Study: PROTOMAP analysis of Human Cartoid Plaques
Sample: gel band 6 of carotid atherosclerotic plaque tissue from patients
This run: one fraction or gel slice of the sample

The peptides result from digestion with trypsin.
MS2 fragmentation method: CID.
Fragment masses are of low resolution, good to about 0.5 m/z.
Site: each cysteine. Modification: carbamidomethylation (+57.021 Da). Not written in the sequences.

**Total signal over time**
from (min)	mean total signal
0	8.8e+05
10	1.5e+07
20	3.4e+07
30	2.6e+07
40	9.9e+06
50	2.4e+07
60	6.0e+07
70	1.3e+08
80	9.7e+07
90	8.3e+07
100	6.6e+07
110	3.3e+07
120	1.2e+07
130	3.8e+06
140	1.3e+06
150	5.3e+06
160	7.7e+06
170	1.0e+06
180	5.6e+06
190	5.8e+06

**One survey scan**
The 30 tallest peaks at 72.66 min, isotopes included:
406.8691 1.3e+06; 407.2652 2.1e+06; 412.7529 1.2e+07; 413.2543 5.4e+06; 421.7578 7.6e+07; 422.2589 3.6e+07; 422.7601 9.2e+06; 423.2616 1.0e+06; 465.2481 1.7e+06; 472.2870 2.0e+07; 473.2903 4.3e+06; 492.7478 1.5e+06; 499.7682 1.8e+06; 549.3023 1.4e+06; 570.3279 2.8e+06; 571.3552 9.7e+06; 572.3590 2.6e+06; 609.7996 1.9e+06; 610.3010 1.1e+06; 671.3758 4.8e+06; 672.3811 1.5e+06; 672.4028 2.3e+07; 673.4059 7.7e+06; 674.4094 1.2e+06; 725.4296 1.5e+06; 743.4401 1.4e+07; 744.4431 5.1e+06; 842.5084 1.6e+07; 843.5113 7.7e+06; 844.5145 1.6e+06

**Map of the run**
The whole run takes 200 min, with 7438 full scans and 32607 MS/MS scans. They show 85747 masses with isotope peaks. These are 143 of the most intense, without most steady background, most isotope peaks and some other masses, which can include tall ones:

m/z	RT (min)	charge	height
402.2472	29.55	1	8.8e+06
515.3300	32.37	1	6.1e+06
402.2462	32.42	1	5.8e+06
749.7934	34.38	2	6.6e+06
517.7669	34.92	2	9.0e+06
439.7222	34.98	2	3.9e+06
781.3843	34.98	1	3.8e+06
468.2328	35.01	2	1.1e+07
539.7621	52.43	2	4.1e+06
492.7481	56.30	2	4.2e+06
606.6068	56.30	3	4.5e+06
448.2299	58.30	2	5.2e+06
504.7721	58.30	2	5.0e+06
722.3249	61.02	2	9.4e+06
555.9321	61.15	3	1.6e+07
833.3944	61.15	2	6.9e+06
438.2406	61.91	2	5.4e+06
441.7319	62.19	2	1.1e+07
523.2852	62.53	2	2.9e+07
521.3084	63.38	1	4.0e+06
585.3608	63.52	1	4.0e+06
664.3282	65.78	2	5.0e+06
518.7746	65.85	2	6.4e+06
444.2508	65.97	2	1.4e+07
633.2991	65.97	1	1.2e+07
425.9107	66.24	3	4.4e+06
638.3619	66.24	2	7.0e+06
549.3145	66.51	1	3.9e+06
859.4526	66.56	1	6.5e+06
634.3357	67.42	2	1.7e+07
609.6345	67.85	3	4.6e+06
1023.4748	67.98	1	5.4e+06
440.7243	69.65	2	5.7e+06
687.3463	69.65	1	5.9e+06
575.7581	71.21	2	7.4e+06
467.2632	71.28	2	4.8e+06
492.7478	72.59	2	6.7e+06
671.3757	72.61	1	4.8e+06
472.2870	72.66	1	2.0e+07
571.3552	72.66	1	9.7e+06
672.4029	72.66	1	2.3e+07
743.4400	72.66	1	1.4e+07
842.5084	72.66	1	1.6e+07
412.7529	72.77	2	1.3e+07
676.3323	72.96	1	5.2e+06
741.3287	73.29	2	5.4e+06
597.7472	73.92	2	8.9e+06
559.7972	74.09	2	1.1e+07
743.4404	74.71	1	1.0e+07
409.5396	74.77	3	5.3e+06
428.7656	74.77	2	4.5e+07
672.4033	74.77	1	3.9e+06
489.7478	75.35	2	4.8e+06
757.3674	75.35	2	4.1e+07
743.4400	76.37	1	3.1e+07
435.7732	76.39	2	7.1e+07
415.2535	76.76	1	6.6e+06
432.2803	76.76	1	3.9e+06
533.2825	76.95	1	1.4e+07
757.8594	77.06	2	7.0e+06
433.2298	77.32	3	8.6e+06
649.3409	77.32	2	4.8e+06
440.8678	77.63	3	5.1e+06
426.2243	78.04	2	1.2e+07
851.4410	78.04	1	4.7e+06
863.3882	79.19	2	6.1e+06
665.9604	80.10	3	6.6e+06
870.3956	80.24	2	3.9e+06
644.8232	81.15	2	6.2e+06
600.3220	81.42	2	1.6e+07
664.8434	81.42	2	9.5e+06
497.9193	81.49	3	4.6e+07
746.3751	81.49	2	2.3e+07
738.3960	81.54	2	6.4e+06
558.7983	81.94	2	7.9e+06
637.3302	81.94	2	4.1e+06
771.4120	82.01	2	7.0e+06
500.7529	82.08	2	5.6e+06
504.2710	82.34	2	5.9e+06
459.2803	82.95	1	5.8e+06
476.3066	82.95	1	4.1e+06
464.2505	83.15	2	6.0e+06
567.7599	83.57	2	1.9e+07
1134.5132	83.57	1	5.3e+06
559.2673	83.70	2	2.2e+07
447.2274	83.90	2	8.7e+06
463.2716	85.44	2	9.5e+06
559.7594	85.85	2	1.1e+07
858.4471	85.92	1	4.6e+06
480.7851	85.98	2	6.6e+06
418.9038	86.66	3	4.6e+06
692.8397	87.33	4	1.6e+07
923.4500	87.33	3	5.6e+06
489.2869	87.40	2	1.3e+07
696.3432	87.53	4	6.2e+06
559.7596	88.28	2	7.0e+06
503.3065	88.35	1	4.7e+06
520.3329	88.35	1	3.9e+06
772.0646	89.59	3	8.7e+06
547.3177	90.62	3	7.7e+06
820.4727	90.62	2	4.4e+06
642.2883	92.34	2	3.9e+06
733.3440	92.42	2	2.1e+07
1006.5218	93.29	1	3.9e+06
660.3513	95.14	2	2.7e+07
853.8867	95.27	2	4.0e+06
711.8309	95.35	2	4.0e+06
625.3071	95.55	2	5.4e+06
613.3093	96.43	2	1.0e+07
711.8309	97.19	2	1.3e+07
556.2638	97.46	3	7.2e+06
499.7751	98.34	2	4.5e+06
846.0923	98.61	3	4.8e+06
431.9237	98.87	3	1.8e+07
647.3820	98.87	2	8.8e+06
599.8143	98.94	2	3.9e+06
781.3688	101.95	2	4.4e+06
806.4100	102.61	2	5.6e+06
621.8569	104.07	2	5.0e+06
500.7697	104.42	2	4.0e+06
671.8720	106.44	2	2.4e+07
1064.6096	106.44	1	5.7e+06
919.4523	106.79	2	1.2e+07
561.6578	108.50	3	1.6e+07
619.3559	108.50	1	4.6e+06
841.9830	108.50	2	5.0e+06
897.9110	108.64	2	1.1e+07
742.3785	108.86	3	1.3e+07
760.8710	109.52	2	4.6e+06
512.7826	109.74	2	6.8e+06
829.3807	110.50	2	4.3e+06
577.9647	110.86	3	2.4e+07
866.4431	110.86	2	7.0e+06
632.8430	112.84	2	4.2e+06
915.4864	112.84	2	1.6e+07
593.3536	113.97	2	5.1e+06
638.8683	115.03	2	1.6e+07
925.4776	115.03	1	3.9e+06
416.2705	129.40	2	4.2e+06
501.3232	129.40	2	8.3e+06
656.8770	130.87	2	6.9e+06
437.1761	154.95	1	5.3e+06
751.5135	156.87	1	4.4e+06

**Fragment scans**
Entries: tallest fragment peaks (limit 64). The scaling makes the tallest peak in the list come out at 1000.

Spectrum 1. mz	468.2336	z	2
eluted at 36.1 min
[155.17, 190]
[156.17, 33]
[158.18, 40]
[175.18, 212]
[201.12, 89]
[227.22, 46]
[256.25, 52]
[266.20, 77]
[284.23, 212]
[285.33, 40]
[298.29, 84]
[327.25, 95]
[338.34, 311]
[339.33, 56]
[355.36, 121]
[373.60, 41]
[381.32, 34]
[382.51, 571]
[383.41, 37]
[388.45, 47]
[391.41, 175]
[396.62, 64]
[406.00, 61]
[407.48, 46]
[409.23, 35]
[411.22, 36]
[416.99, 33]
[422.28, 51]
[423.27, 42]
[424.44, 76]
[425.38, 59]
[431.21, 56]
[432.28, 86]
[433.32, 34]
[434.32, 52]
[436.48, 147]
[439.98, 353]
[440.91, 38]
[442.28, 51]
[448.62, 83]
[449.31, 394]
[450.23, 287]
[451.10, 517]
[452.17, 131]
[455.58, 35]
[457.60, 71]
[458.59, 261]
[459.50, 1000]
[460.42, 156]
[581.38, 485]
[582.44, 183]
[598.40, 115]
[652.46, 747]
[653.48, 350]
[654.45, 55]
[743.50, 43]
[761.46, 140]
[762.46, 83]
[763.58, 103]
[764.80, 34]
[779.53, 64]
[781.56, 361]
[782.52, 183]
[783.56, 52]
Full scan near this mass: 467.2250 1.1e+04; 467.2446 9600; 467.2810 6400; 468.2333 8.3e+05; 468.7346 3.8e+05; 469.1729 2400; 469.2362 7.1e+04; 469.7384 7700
Suggested sequence: GPEADKYR
Conf.: 99%
Source protein: Fibrinogen gamma chain (FGG, P02679)
Peaks accounted for:
[155.17, 190] (b2)
[156.17, 33] (?)
[158.18, 40] (y1-17)
[175.18, 212] (y1)
[201.12, 89] (?)
[227.22, 46] (?)
[256.25, 52] (a3)
[266.20, 77] (b3-18)
[284.23, 212] (b3)
[285.33, 40] (?)
[298.29, 84] (?)
[327.25, 95] (?)
[338.34, 311] (y2)
[339.33, 56] (?)
[355.36, 121] (b4)
[373.60, 41] (?)
[381.32, 34] (?)
[382.51, 571] (?)
[383.41, 37] (?)
[388.45, 47] (?)
[391.41, 175] (y6^2+)
[396.62, 64] (?)
[406.00, 61] (?)
[407.48, 46] (?)
[409.23, 35] (?)
[411.22, 36] (?)
[416.99, 33] (?)
[422.28, 51] (?)
[423.27, 42] (?)
[424.44, 76] (?)
[425.38, 59] (?)
[431.21, 56] (?)
[432.28, 86] (?)
[433.32, 34] (?)
[434.32, 52] (?)
[436.48, 147] (?)
[439.98, 353] (y7^2+)
[440.91, 38] (?)
[442.28, 51] (a5)
[448.62, 83] (?)
[449.31, 394] (y3-17)
[450.23, 287] (?)
[451.10, 517] (?)
[452.17, 131] (?)
[455.58, 35] (?)
[457.60, 71] (?)
[458.59, 261] (?)
[459.50, 1000] (parent-18^2+)
[460.42, 156] (?)
[581.38, 485] (y4)
[582.44, 183] (y4 M+1)
[598.40, 115] (b6)
[652.46, 747] (y5)
[653.48, 350] (y5 M+1)
[654.45, 55] (?)
[743.50, 43] (b7-18)
[761.46, 140] (b7)
[762.46, 83] (b7 M+1)
[763.58, 103] (?)
[764.80, 34] (?)
[779.53, 64] (?)
[781.56, 361] (y6)
[782.52, 183] (y6 M+1)
[783.56, 52] (?)

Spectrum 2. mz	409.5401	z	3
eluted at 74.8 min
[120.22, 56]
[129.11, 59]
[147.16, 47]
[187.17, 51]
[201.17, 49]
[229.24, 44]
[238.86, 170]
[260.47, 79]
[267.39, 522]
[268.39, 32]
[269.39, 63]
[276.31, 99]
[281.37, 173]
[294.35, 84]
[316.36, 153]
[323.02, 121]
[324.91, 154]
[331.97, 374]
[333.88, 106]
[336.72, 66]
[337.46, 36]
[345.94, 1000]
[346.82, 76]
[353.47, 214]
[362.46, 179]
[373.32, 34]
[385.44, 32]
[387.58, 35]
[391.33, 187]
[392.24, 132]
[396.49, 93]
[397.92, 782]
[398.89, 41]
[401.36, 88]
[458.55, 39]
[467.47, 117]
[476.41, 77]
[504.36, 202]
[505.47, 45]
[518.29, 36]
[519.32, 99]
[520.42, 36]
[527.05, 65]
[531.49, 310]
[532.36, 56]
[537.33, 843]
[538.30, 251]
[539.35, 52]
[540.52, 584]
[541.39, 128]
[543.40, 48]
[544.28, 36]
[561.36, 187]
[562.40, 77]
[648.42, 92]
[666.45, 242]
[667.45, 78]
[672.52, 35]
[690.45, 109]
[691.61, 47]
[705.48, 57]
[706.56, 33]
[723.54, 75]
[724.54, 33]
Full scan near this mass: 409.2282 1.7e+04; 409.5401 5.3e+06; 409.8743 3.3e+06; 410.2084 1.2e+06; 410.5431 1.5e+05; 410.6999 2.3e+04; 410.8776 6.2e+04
Suggested sequence: FKDLGEENFK
Conf.: 99%
Source protein: Albumin (ALB, P02768)
Peaks accounted for:
[120.22, 56] (?)
[129.11, 59] (?)
[147.16, 47] (y1)
[187.17, 51] (?)
[201.17, 49] (?)
[229.24, 44] (?)
[238.86, 170] (?)
[260.47, 79] (?)
[267.39, 522] (?)
[268.39, 32] (?)
[269.39, 63] (?)
[276.31, 99] (b2)
[281.37, 173] (b5^2+)
[294.35, 84] (y2)
[316.36, 153] (?)
[323.02, 121] (?)
[324.91, 154] (y5-18^2+)
[331.97, 374] (?)
[333.88, 106] (y5^2+)
[336.72, 66] (?)
[337.46, 36] (?)
[345.94, 1000] (b6^2+)
[346.82, 76] (?)
[353.47, 214] (?)
[362.46, 179] (y6^2+)
[373.32, 34] (b3-18)
[385.44, 32] (?)
[387.58, 35] (?)
[391.33, 187] (b3)
[392.24, 132] (?)
[396.49, 93] (?)
[397.92, 782] (?)
[398.89, 41] (?)
[401.36, 88] (b7-18^2+)
[458.55, 39] (?)
[467.47, 117] (b8^2+ or y8-18^2+)
[476.41, 77] (?)
[504.36, 202] (b4)
[505.47, 45] (b4 M+1)
[518.29, 36] (?)
[519.32, 99] (y4-18)
[520.42, 36] (?)
[527.05, 65] (?)
[531.49, 310] (?)
[532.36, 56] (?)
[537.33, 843] (y4)
[538.30, 251] (y4 M+1)
[539.35, 52] (?)
[540.52, 584] (y9^2+)
[541.39, 128] (?)
[543.40, 48] (b5-18)
[544.28, 36] (?)
[561.36, 187] (b5)
[562.40, 77] (b5 M+1)
[648.42, 92] (y5-18)
[666.45, 242] (y5)
[667.45, 78] (y5 M+1)
[672.52, 35] (?)
[690.45, 109] (b6)
[691.61, 47] (b6 M+1)
[705.48, 57] (?)
[706.56, 33] (?)
[723.54, 75] (y6)
[724.54, 33] (y6 M+1)

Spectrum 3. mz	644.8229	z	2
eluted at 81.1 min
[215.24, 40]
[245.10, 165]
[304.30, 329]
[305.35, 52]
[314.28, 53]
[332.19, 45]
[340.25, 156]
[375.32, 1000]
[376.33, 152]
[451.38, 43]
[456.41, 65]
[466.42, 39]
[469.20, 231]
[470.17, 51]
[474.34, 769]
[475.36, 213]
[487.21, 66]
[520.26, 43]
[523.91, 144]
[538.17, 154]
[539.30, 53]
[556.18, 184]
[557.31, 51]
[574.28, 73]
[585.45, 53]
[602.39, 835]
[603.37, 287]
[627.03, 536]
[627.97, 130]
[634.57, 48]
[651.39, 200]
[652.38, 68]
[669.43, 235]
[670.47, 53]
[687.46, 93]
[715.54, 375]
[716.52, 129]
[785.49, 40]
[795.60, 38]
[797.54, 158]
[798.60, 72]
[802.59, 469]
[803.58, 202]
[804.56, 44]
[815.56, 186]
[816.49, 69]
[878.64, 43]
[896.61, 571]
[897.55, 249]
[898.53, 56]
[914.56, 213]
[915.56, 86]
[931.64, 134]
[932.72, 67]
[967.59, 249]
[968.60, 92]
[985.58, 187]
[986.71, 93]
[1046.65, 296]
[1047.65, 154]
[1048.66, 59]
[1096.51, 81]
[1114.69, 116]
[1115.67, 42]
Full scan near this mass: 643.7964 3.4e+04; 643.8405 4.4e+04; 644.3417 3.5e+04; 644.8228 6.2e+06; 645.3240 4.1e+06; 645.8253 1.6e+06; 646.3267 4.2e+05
Suggested sequence: ELDESLQVAER
Conf.: 99%
Source protein: Clusterin (CLU, P10909)
Peaks accounted for:
[215.24, 40] (a2)
[245.10, 165] (?)
[304.30, 329] (y2)
[305.35, 52] (?)
[314.28, 53] (?)
[332.19, 45] (?)
[340.25, 156] (b3-18)
[375.32, 1000] (y3)
[376.33, 152] (y3 M+1)
[451.38, 43] (?)
[456.41, 65] (y4-18)
[466.42, 39] (y8^2+)
[469.20, 231] (?)
[470.17, 51] (?)
[474.34, 769] (y4)
[475.36, 213] (y4 M+1)
[487.21, 66] (b4)
[520.26, 43] (?)
[523.91, 144] (y9^2+)
[538.17, 154] (?)
[539.30, 53] (?)
[556.18, 184] (?)
[557.31, 51] (?)
[574.28, 73] (b5)
[585.45, 53] (y5-17)
[602.39, 835] (y5)
[603.37, 287] (y5 M+1)
[627.03, 536] (?)
[627.97, 130] (?)
[634.57, 48] (?)
[651.39, 200] (?)
[652.38, 68] (?)
[669.43, 235] (b6-18)
[670.47, 53] (b6-18 M+1)
[687.46, 93] (b6)
[715.54, 375] (y6)
[716.52, 129] (y6 M+1)
[785.49, 40] (y7-17)
[795.60, 38] (?)
[797.54, 158] (b7-18)
[798.60, 72] (?)
[802.59, 469] (y7)
[803.58, 202] (y7 M+1)
[804.56, 44] (?)
[815.56, 186] (b7)
[816.49, 69] (b7 M+1)
[878.64, 43] (?)
[896.61, 571] (b8-18)
[897.55, 249] (?)
[898.53, 56] (?)
[914.56, 213] (b8)
[915.56, 86] (b8 M+1)
[931.64, 134] (y8)
[932.72, 67] (y8 M+1)
[967.59, 249] (b9-18)
[968.60, 92] (?)
[985.58, 187] (b9)
[986.71, 93] (b9 M+1)
[1046.65, 296] (y9)
[1047.65, 154] (y9 M+1)
[1048.66, 59] (?)
[1096.51, 81] (?)
[1114.69, 116] (b10)
[1115.67, 42] (b10 M+1)

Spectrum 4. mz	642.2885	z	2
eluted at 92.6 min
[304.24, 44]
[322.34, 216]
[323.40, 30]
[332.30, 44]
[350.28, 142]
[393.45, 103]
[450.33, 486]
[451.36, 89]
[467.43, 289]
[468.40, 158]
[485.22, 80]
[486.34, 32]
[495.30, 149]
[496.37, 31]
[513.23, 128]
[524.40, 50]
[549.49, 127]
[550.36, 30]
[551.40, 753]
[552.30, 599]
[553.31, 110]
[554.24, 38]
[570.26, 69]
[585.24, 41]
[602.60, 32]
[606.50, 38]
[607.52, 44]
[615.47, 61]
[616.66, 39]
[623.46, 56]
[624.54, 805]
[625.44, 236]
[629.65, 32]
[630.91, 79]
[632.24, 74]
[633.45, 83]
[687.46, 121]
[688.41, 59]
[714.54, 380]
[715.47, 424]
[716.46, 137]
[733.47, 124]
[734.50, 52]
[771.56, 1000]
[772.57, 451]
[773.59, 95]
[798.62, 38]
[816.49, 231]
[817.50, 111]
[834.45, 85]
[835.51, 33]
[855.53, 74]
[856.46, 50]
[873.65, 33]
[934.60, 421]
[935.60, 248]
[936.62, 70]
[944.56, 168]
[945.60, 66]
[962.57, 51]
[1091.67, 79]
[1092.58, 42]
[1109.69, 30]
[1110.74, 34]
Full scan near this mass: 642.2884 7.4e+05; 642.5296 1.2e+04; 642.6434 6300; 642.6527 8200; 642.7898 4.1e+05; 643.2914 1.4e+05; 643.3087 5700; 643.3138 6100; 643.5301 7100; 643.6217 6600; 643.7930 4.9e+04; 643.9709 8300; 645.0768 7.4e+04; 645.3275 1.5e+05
Suggested sequence: EGYYGYTGAFR
Conf.: 99%
Source protein: Serotransferrin (TF, P02787)
Peaks accounted for:
[304.24, 44] (y2-18)
[322.34, 216] (y2)
[323.40, 30] (?)
[332.30, 44] (b3-18)
[350.28, 142] (b3)
[393.45, 103] (y3)
[450.33, 486] (y4)
[451.36, 89] (y4 M+1)
[467.43, 289] (?)
[468.40, 158] (?)
[485.22, 80] (?)
[486.34, 32] (?)
[495.30, 149] (b4-18)
[496.37, 31] (b4-18 M+1)
[513.23, 128] (b4)
[524.40, 50] (?)
[549.49, 127] (y9^2+)
[550.36, 30] (?)
[551.40, 753] (y5)
[552.30, 599] (?)
[553.31, 110] (?)
[554.24, 38] (?)
[570.26, 69] (b5)
[585.24, 41] (?)
[602.60, 32] (?)
[606.50, 38] (?)
[607.52, 44] (?)
[615.47, 61] (?)
[616.66, 39] (?)
[623.46, 56] (?)
[624.54, 805] (?)
[625.44, 236] (?)
[629.65, 32] (?)
[630.91, 79] (?)
[632.24, 74] (?)
[633.45, 83] (parent-18^2+)
[687.46, 121] (?)
[688.41, 59] (?)
[714.54, 380] (y6)
[715.47, 424] (b6-18)
[716.46, 137] (b6-18 M+1)
[733.47, 124] (b6)
[734.50, 52] (b6 M+1)
[771.56, 1000] (y7)
[772.57, 451] (y7 M+1)
[773.59, 95] (?)
[798.62, 38] (?)
[816.49, 231] (b7-18)
[817.50, 111] (b7-18 M+1)
[834.45, 85] (b7)
[835.51, 33] (b7 M+1)
[855.53, 74] (?)
[856.46, 50] (?)
[873.65, 33] (?)
[934.60, 421] (y8)
[935.60, 248] (y8 M+1)
[936.62, 70] (?)
[944.56, 168] (b9-18)
[945.60, 66] (b9-18 M+1)
[962.57, 51] (b9)
[1091.67, 79] (b10-18)
[1092.58, 42] (b10-18 M+1)
[1109.69, 30] (b10)
[1110.74, 34] (?)

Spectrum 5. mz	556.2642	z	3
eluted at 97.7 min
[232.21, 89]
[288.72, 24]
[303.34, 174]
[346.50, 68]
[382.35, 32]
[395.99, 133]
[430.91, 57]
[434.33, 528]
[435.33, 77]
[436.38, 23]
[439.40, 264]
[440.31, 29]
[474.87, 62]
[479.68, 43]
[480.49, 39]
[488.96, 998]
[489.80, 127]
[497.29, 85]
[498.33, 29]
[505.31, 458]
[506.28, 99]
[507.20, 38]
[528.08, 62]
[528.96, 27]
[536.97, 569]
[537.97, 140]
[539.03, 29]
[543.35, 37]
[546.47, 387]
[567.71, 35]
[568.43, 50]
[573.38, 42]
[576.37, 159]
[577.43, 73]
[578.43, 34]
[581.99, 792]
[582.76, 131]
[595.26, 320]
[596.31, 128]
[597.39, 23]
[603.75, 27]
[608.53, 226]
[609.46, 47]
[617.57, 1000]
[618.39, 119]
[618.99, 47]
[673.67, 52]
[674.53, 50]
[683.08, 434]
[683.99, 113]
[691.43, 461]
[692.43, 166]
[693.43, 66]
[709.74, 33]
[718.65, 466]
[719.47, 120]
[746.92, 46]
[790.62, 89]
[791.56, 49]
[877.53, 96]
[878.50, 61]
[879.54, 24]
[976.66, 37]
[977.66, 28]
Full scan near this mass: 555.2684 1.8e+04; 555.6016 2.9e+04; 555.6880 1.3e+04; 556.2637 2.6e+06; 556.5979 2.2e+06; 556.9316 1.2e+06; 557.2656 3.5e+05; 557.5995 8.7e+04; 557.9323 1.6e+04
Suggested sequence: DWHGVPGQVDAAMAGR
Conf.: 99%
Source protein: Vitronectin (VTN, P04004)
Peaks accounted for:
[232.21, 89] (y2)
[288.72, 24] (y6^2+)
[303.34, 174] (y3)
[346.50, 68] (?)
[382.35, 32] (?)
[395.99, 133] (y8^2+)
[430.91, 57] (?)
[434.33, 528] (y4)
[435.33, 77] (y4 M+1)
[436.38, 23] (?)
[439.40, 264] (b8^2+ or b3)
[440.31, 29] (?)
[474.87, 62] (?)
[479.68, 43] (?)
[480.49, 39] (?)
[488.96, 998] (b9^2+)
[489.80, 127] (?)
[497.29, 85] (?)
[498.33, 29] (?)
[505.31, 458] (y5)
[506.28, 99] (y5 M+1)
[507.20, 38] (?)
[528.08, 62] (?)
[528.96, 27] (?)
[536.97, 569] (y11^2+)
[537.97, 140] (?)
[539.03, 29] (?)
[543.35, 37] (?)
[546.47, 387] (b10^2+)
[567.71, 35] (?)
[568.43, 50] (?)
[573.38, 42] (?)
[576.37, 159] (y6)
[577.43, 73] (y6 M+1)
[578.43, 34] (?)
[581.99, 792] (b11^2+)
[582.76, 131] (?)
[595.26, 320] (b5)
[596.31, 128] (b5 M+1)
[597.39, 23] (?)
[603.75, 27] (?)
[608.53, 226] (b12-18^2+)
[609.46, 47] (?)
[617.57, 1000] (b12^2+)
[618.39, 119] (?)
[618.99, 47] (?)
[673.67, 52] (?)
[674.53, 50] (?)
[683.08, 434] (b13^2+)
[683.99, 113] (?)
[691.43, 461] (y7)
[692.43, 166] (?)
[693.43, 66] (?)
[709.74, 33] (?)
[718.65, 466] (b14^2+)
[719.47, 120] (?)
[746.92, 46] (b15^2+)
[790.62, 89] (y8)
[791.56, 49] (y8 M+1)
[877.53, 96] (b8)
[878.50, 61] (b8 M+1)
[879.54, 24] (?)
[976.66, 37] (b9)
[977.66, 28] (b9 M+1)

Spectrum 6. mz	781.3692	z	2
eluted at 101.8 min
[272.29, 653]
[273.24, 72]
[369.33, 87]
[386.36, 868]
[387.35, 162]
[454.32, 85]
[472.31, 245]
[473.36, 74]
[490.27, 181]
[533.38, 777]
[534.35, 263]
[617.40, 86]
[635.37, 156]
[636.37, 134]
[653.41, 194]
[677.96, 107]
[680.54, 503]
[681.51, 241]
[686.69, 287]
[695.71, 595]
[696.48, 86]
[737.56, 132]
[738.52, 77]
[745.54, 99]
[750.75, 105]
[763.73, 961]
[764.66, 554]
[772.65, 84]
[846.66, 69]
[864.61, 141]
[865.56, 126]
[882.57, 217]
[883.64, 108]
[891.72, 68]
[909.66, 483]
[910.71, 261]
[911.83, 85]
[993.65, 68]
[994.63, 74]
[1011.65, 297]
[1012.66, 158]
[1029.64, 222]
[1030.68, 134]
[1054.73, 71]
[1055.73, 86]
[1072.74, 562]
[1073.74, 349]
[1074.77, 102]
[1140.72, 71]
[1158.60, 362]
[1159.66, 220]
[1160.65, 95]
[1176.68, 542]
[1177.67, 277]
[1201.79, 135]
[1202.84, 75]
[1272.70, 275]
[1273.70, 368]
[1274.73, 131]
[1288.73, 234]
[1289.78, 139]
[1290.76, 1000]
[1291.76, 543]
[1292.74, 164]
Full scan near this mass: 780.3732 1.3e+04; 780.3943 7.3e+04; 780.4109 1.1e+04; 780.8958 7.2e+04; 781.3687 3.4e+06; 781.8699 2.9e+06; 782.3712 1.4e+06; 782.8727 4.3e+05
Suggested sequence: TATSEYQTFFNPR
Conf.: 99%
Source protein: Prothrombin (F2, P00734)
Peaks accounted for:
[272.29, 653] (y2)
[273.24, 72] (?)
[369.33, 87] (y3-17)
[386.36, 868] (y3)
[387.35, 162] (y3 M+1)
[454.32, 85] (?)
[472.31, 245] (b5-18)
[473.36, 74] (?)
[490.27, 181] (b5)
[533.38, 777] (y4)
[534.35, 263] (y4 M+1)
[617.40, 86] (?)
[635.37, 156] (b6-18)
[636.37, 134] (?)
[653.41, 194] (b6)
[677.96, 107] (?)
[680.54, 503] (y5)
[681.51, 241] (y5 M+1)
[686.69, 287] (?)
[695.71, 595] (y11^2+)
[696.48, 86] (?)
[737.56, 132] (?)
[738.52, 77] (?)
[745.54, 99] (?)
[750.75, 105] (?)
[763.73, 961] (?)
[764.66, 554] (?)
[772.65, 84] (parent-18^2+)
[846.66, 69] (?)
[864.61, 141] (b8-18)
[865.56, 126] (?)
[882.57, 217] (b8)
[883.64, 108] (b8 M+1)
[891.72, 68] (y7-18)
[909.66, 483] (y7)
[910.71, 261] (y7 M+1)
[911.83, 85] (?)
[993.65, 68] (?)
[994.63, 74] (?)
[1011.65, 297] (b9-18)
[1012.66, 158] (b9-18 M+1)
[1029.64, 222] (b9)
[1030.68, 134] (b9 M+1)
[1054.73, 71] (y8-18)
[1055.73, 86] (?)
[1072.74, 562] (y8)
[1073.74, 349] (y8 M+1)
[1074.77, 102] (?)
[1140.72, 71] (?)
[1158.60, 362] (b10-18)
[1159.66, 220] (?)
[1160.65, 95] (?)
[1176.68, 542] (b10)
[1177.67, 277] (b10 M+1)
[1201.79, 135] (y9)
[1202.84, 75] (y9 M+1)
[1272.70, 275] (b11-18)
[1273.70, 368] (b11-17)
[1274.73, 131] (b11-17 M+1)
[1288.73, 234] (y10)
[1289.78, 139] (y10 M+1)
[1290.76, 1000] (b11)
[1291.76, 543] (b11 M+1)
[1292.74, 164] (?)

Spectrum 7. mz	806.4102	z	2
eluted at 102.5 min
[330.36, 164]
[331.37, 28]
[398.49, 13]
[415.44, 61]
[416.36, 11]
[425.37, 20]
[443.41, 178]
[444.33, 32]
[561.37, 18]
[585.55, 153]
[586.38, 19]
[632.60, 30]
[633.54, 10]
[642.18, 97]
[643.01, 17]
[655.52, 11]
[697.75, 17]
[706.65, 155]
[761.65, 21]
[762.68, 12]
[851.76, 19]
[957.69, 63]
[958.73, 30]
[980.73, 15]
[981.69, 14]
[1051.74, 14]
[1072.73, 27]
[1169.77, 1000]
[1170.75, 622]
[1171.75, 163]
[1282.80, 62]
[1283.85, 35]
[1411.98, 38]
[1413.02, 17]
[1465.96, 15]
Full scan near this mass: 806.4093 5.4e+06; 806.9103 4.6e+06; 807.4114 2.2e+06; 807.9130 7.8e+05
Suggested sequence: TVEIPDPVEAGEEVK
Conf.: 99%
Source protein: Protein-glutamine gamma-glutamyltransferase 2 (TGM2, P21980)
Peaks accounted for:
[330.36, 164] (b3)
[331.37, 28] (?)
[398.49, 13] (?)
[415.44, 61] (a4)
[416.36, 11] (?)
[425.37, 20] (b4-18)
[443.41, 178] (b4)
[444.33, 32] (b4 M+1)
[561.37, 18] (?)
[585.55, 153] (y11^2+)
[586.38, 19] (?)
[632.60, 30] (y6)
[633.54, 10] (y6 M+1)
[642.18, 97] (y12^2+)
[643.01, 17] (?)
[655.52, 11] (b6)
[697.75, 17] (?)
[706.65, 155] (y13^2+)
[761.65, 21] (y7)
[762.68, 12] (y7 M+1)
[851.76, 19] (?)
[957.69, 63] (y9)
[958.73, 30] (y9 M+1)
[980.73, 15] (b9)
[981.69, 14] (?)
[1051.74, 14] (b10)
[1072.73, 27] (y10)
[1169.77, 1000] (y11)
[1170.75, 622] (y11 M+1)
[1171.75, 163] (?)
[1282.80, 62] (y12)
[1283.85, 35] (y12 M+1)
[1411.98, 38] (y13)
[1413.02, 17] (y13 M+1)
[1465.96, 15] (b14)

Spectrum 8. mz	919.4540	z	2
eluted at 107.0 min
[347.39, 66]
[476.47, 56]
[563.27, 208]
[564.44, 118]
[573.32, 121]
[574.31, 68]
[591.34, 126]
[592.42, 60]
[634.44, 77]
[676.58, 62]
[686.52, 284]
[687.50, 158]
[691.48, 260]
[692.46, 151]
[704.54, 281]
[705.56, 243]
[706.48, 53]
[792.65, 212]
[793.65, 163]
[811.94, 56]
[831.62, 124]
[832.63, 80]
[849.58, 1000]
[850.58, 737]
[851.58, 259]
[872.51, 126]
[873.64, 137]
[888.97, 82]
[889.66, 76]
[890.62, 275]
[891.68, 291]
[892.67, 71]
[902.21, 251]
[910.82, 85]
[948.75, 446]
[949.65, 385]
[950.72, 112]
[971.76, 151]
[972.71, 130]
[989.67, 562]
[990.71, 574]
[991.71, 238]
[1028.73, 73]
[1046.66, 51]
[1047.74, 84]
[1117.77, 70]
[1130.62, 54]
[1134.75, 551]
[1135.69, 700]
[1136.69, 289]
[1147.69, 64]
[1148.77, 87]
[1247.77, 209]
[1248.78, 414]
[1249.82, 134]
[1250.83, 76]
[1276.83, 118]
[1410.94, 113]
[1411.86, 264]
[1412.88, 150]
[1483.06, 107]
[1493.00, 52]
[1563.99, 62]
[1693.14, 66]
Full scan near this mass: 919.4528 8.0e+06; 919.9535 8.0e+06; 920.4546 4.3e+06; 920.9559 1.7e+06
Suggested sequence: TPSAAYLWVGTGASEAEK
Conf.: 99%
Source protein: Gelsolin (GSN, P06396)
Peaks accounted for:
[347.39, 66] (y3)
[476.47, 56] (y4)
[563.27, 208] (?)
[564.44, 118] (?)
[573.32, 121] (b6-18)
[574.31, 68] (?)
[591.34, 126] (b6)
[592.42, 60] (b6 M+1)
[634.44, 77] (y6)
[676.58, 62] (a7)
[686.52, 284] (b7-18)
[687.50, 158] (b7-18 M+1)
[691.48, 260] (y7)
[692.46, 151] (y7 M+1)
[704.54, 281] (b7)
[705.56, 243] (?)
[706.48, 53] (?)
[792.65, 212] (y8)
[793.65, 163] (?)
[811.94, 56] (?)
[831.62, 124] (y9-18)
[832.63, 80] (y9-18 M+1)
[849.58, 1000] (y9)
[850.58, 737] (?)
[851.58, 259] (?)
[872.51, 126] (b8-18)
[873.64, 137] (?)
[888.97, 82] (?)
[889.66, 76] (?)
[890.62, 275] (b8)
[891.68, 291] (?)
[892.67, 71] (?)
[902.21, 251] (?)
[910.82, 85] (parent-18^2+)
[948.75, 446] (y10)
[949.65, 385] (?)
[950.72, 112] (?)
[971.76, 151] (?)
[972.71, 130] (?)
[989.67, 562] (b9)
[990.71, 574] (?)
[991.71, 238] (?)
[1028.73, 73] (b10-18)
[1046.66, 51] (b10)
[1047.74, 84] (?)
[1117.77, 70] (y11-17)
[1130.62, 54] (b11-17)
[1134.75, 551] (y11)
[1135.69, 700] (?)
[1136.69, 289] (?)
[1147.69, 64] (b11)
[1148.77, 87] (?)
[1247.77, 209] (y12)
[1248.78, 414] (?)
[1249.82, 134] (?)
[1250.83, 76] (?)
[1276.83, 118] (?)
[1410.94, 113] (y13)
[1411.86, 264] (?)
[1412.88, 150] (?)
[1483.06, 107] (?)
[1493.00, 52] (?)
[1563.99, 62] (?)
[1693.14, 66] (?)

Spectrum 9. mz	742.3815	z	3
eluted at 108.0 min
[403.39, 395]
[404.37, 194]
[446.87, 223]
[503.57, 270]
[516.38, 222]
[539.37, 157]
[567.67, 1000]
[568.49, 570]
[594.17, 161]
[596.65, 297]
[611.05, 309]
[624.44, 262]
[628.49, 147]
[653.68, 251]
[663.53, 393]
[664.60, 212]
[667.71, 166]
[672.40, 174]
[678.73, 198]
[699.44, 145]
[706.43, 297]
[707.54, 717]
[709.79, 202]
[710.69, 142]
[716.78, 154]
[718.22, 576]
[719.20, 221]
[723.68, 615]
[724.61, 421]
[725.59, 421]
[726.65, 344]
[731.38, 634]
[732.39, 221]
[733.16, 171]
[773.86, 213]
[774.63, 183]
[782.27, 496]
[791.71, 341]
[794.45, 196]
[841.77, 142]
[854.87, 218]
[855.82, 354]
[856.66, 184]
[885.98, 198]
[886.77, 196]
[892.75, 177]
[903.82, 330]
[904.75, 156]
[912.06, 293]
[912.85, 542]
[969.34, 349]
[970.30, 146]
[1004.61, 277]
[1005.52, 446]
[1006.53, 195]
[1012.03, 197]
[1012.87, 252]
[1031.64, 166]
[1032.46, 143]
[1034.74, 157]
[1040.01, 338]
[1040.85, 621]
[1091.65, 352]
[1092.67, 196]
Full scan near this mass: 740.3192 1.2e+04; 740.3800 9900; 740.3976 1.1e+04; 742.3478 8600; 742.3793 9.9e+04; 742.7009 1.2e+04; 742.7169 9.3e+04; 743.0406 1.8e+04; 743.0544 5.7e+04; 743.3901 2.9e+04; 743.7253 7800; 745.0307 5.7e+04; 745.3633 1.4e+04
Suggested sequence: LGEHNIEVLEGNEQFINAAK
Conf.: 99%
Source protein: Serine protease 1 (PRSS1, P07477) (or a close relative)
Peaks accounted for:
[403.39, 395] (y4)
[404.37, 194] (?)
[446.87, 223] (b8^2+)
[503.57, 270] (b9^2+)
[516.38, 222] (y5)
[539.37, 157] (?)
[567.67, 1000] (?)
[568.49, 570] (?)
[594.17, 161] (?)
[596.65, 297] (b11^2+)
[611.05, 309] (y11^2+)
[624.44, 262] (?)
[628.49, 147] (?)
[653.68, 251] (b12^2+)
[663.53, 393] (y6)
[664.60, 212] (y6 M+1)
[667.71, 166] (y12^2+)
[672.40, 174] (?)
[678.73, 198] (?)
[699.44, 145] (?)
[706.43, 297] (?)
[707.54, 717] (?)
[709.79, 202] (?)
[710.69, 142] (?)
[716.78, 154] (?)
[718.22, 576] (b13^2+)
[719.20, 221] (?)
[723.68, 615] (?)
[724.61, 421] (?)
[725.59, 421] (?)
[726.65, 344] (?)
[731.38, 634] (?)
[732.39, 221] (?)
[733.16, 171] (?)
[773.86, 213] (?)
[774.63, 183] (?)
[782.27, 496] (b14^2+)
[791.71, 341] (y7)
[794.45, 196] (?)
[841.77, 142] (?)
[854.87, 218] (?)
[855.82, 354] (b15^2+)
[856.66, 184] (?)
[885.98, 198] (?)
[886.77, 196] (?)
[892.75, 177] (?)
[903.82, 330] (?)
[904.75, 156] (?)
[912.06, 293] (b16^2+)
[912.85, 542] (?)
[969.34, 349] (b17^2+)
[970.30, 146] (?)
[1004.61, 277] (b18^2+)
[1005.52, 446] (b9)
[1006.53, 195] (b9 M+1)
[1012.03, 197] (?)
[1012.87, 252] (?)
[1031.64, 166] (?)
[1032.46, 143] (?)
[1034.74, 157] (y9)
[1040.01, 338] (b19^2+)
[1040.85, 621] (?)
[1091.65, 352] (y10)
[1092.67, 196] (y10 M+1)

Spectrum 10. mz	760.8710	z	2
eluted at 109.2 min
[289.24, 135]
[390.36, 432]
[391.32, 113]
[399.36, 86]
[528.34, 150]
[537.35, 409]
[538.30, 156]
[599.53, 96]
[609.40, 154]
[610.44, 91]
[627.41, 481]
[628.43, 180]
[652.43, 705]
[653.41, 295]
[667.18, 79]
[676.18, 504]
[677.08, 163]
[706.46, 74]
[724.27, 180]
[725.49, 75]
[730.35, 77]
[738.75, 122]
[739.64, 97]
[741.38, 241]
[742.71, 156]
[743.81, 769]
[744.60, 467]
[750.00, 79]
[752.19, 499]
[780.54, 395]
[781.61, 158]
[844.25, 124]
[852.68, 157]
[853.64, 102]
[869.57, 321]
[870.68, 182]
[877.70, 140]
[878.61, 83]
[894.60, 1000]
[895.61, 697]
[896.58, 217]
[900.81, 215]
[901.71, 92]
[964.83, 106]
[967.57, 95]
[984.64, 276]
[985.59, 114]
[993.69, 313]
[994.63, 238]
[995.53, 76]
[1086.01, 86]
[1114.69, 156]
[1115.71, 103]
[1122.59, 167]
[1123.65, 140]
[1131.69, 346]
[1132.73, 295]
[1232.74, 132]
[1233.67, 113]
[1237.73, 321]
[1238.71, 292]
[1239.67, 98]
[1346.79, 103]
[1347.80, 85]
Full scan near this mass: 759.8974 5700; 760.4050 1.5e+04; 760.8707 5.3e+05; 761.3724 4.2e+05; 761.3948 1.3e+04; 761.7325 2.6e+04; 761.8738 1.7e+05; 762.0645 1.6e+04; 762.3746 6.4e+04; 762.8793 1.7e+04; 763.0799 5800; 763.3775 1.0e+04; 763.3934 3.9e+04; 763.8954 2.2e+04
Suggested sequence: GLIDEVNQDFTNR
Conf.: 99%
Source protein: Fibrinogen alpha chain (FGA, P02671)
Peaks accounted for:
[289.24, 135] (y2)
[390.36, 432] (y3)
[391.32, 113] (y3 M+1)
[399.36, 86] (b4)
[528.34, 150] (b5)
[537.35, 409] (y4)
[538.30, 156] (y4 M+1)
[599.53, 96] (a6)
[609.40, 154] (b6-18)
[610.44, 91] (?)
[627.41, 481] (b6)
[628.43, 180] (b6 M+1)
[652.43, 705] (y5)
[653.41, 295] (y5 M+1)
[667.18, 79] (y11-18^2+)
[676.18, 504] (y11^2+)
[677.08, 163] (?)
[706.46, 74] (?)
[724.27, 180] (?)
[725.49, 75] (?)
[730.35, 77] (?)
[738.75, 122] (?)
[739.64, 97] (?)
[741.38, 241] (b7)
[742.71, 156] (?)
[743.81, 769] (?)
[744.60, 467] (?)
[750.00, 79] (?)
[752.19, 499] (parent-18^2+)
[780.54, 395] (y6)
[781.61, 158] (y6 M+1)
[844.25, 124] (?)
[852.68, 157] (?)
[853.64, 102] (?)
[869.57, 321] (b8)
[870.68, 182] (b8 M+1)
[877.70, 140] (?)
[878.61, 83] (?)
[894.60, 1000] (y7)
[895.61, 697] (y7 M+1)
[896.58, 217] (?)
[900.81, 215] (?)
[901.71, 92] (?)
[964.83, 106] (?)
[967.57, 95] (b9-17)
[984.64, 276] (b9)
[985.59, 114] (b9 M+1)
[993.69, 313] (y8)
[994.63, 238] (y8 M+1)
[995.53, 76] (?)
[1086.01, 86] (?)
[1114.69, 156] (b10-17)
[1115.71, 103] (b10-17 M+1)
[1122.59, 167] (y9)
[1123.65, 140] (y9 M+1)
[1131.69, 346] (b10)
[1132.73, 295] (b10 M+1)
[1232.74, 132] (b11)
[1233.67, 113] (b11 M+1)
[1237.73, 321] (y10)
[1238.71, 292] (y10 M+1)
[1239.67, 98] (?)
[1346.79, 103] (b12)
[1347.80, 85] (b12 M+1)

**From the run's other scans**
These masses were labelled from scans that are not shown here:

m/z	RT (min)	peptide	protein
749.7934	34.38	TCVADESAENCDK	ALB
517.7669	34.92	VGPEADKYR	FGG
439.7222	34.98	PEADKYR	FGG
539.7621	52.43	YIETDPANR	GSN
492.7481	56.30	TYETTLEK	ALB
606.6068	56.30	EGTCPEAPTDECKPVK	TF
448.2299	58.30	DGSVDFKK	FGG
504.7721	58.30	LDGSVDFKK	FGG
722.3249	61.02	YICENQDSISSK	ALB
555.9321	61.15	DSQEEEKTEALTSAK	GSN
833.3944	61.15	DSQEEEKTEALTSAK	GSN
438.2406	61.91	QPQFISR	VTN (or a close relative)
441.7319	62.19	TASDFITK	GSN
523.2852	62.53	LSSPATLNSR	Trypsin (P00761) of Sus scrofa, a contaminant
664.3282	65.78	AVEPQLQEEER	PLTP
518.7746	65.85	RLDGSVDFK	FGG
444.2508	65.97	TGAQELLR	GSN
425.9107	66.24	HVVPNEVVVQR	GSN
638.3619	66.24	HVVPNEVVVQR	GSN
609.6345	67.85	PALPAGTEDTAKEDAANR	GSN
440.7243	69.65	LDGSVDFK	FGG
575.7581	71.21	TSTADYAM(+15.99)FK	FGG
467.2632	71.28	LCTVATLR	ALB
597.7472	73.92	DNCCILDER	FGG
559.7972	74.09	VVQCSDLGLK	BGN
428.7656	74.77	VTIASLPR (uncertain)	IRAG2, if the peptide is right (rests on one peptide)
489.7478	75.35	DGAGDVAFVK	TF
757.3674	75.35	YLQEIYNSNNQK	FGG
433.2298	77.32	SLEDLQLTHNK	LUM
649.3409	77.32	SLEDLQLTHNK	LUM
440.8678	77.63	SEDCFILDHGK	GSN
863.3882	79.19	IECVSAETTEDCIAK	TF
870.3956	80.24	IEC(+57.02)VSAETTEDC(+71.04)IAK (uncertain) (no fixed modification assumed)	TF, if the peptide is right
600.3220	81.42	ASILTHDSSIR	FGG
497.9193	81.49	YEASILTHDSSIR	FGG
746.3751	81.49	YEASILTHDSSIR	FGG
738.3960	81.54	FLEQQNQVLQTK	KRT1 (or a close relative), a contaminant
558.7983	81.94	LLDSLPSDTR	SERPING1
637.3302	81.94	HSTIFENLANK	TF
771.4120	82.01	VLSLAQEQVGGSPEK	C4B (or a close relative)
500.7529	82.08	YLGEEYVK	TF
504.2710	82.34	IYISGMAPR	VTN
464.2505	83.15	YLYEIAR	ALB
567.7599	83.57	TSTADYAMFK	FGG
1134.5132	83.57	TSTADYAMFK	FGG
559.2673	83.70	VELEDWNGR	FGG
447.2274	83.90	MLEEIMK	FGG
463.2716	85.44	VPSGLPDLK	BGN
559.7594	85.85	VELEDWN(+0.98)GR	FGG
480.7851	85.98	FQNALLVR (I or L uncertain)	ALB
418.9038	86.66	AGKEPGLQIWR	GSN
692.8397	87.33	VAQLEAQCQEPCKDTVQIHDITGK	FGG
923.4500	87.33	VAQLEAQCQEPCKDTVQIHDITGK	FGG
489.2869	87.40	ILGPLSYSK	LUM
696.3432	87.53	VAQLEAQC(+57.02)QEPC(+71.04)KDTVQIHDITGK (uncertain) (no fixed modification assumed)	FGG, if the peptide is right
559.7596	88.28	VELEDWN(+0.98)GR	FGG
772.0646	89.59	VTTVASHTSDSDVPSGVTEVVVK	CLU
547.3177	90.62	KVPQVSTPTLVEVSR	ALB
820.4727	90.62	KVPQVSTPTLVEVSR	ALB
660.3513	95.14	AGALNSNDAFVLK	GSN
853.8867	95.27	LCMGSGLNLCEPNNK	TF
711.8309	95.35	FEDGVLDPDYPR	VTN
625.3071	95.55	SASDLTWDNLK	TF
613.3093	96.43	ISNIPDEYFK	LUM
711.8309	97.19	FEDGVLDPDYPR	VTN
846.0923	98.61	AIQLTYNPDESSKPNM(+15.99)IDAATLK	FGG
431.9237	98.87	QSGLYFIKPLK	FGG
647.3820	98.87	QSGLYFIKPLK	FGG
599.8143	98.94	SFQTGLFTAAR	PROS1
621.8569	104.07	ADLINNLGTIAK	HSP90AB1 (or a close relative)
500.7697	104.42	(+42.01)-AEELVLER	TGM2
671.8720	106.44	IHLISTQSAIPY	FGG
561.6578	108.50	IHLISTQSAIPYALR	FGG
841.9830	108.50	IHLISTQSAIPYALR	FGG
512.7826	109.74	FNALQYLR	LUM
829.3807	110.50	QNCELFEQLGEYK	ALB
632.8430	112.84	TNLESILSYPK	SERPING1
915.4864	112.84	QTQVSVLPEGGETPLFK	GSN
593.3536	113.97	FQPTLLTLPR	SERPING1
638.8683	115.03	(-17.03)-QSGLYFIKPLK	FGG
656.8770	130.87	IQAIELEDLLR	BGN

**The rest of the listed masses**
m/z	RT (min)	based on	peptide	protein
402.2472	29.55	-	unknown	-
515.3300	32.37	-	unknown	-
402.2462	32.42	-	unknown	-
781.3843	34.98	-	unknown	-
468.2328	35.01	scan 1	GPEADKYR	FGG
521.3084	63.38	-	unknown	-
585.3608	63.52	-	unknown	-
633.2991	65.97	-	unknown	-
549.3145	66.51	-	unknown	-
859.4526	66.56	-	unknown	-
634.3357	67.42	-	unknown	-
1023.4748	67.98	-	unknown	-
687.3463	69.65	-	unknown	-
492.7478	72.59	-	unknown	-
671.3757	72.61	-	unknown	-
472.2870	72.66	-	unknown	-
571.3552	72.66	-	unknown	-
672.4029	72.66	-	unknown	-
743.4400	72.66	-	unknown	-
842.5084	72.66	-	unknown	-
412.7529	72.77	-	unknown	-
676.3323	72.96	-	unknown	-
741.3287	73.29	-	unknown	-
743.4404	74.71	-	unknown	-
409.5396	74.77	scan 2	FKDLGEENFK	ALB
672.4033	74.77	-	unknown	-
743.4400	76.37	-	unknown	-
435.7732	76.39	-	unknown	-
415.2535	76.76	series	probably an ethoxylated polymer, one of a series with steps of C2H4O	-
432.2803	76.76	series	probably an ethoxylated polymer, one of a series with steps of C2H4O	-
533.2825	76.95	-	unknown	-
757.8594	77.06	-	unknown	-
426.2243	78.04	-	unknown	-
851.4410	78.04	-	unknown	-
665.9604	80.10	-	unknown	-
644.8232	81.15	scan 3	ELDESLQVAER	CLU
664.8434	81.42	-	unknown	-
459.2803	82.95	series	probably an ethoxylated polymer, one of a series with steps of C2H4O	-
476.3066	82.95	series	probably an ethoxylated polymer, one of a series with steps of C2H4O	-
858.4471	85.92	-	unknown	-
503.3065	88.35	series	probably an ethoxylated polymer, one of a series with steps of C2H4O	-
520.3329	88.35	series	probably an ethoxylated polymer, one of a series with steps of C2H4O	-
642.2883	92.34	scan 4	EGYYGYTGAFR	TF
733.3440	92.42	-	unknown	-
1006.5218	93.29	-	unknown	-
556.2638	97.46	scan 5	DWHGVPGQVDAAMAGR	VTN
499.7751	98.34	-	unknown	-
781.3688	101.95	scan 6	TATSEYQTFFNPR	F2
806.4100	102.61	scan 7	TVEIPDPVEAGEEVK	TGM2
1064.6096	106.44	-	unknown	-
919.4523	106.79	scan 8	TPSAAYLWVGTGASEAEK	GSN
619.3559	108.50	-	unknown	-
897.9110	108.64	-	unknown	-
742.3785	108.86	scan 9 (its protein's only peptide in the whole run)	LGEHNIEVLEGNEQFINAAK	PRSS1 (or a close relative) (rests on one peptide)
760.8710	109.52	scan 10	GLIDEVNQDFTNR	FGA
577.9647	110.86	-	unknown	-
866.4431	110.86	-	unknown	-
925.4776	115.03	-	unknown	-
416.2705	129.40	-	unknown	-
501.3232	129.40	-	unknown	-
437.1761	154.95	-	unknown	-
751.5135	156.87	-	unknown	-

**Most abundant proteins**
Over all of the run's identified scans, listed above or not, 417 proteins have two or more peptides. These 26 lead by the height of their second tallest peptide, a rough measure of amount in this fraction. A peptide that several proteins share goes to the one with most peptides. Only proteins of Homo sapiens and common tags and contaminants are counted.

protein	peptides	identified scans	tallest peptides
Fibrinogen gamma chain (FGG, P02679)	54	463	4.6e+07 4.1e+07 2.4e+07
Trypsin (P00761, Sus scrofa), a common contaminant	17	99	7.8e+07 2.9e+07 2.4e+07
Gelsolin (GSN, P06396)	52	321	2.7e+07 1.6e+07 1.6e+07
Vitronectin (VTN, P04004)	20	149	1.3e+07 1.3e+07 7.2e+06
Lumican (LUM, P51884)	18	125	1.3e+07 1.0e+07 8.6e+06
Biglycan (BGN, P21810)	23	140	1.1e+07 9.5e+06 6.9e+06
Albumin (ALB, P02768)	45	398	1.3e+07 9.4e+06 7.7e+06
Serotransferrin (TF, P02787)	48	281	9.3e+06 7.6e+06 6.1e+06
Clusterin (CLU, P10909)	21	100	8.7e+06 6.2e+06 3.5e+06
Plasma protease C1 inhibitor (SERPING1, P05155)	20	164	7.9e+06 5.1e+06 4.2e+06
Heat shock protein HSP 90-beta (HSP90AB1, P08238)	39	136	7.6e+06 5.0e+06 3.7e+06
Protein-glutamine gamma-glutamyltransferase 2 (TGM2, P21980)	34	165	5.6e+06 4.7e+06 4.0e+06
Prothrombin (F2, P00734)	27	141	4.4e+06 3.7e+06 3.0e+06
Inter-alpha-trypsin inhibitor heavy chain H4 (ITIH4, Q14624)	28	134	3.7e+06 3.3e+06 3.3e+06
Keratin, type II cytoskeletal 1 (KRT1, P04264), a common contaminant	38	157	6.4e+06 3.2e+06 3.0e+06
Apolipoprotein B-100 (APOB, P04114)	140	419	3.4e+06 3.0e+06 2.3e+06
Periostin (POSTN, Q15063)	44	164	3.1e+06 2.9e+06 2.4e+06
Vitamin K-dependent protein S (PROS1, P07225)	22	100	3.9e+06 2.9e+06 2.2e+06
Fibrinogen beta chain (FGB, P02675)	25	105	2.9e+06 2.8e+06 1.9e+06
Heat shock protein HSP 90-alpha (HSP90AA1, P07900)	17	53	3.3e+06 2.8e+06 1.9e+06
Coagulation factor XIII B chain (F13B, P05160)	29	151	2.9e+06 2.7e+06 1.6e+06
Caldesmon (CALD1, Q05682)	31	134	3.1e+06 2.7e+06 2.2e+06
Complement C1s subcomponent (C1S, P09871)	26	83	2.9e+06 2.7e+06 2.6e+06
Fibrinogen alpha chain (FGA, P02671)	23	101	4.6e+06 2.3e+06 2.2e+06
Actin, cytoplasmic 1 (ACTB, P60709)	14	82	2.6e+06 2.3e+06 1.5e+06
Complement C4-B (C4B, P0C0L5)	27	89	7.0e+06 2.2e+06 2.1e+06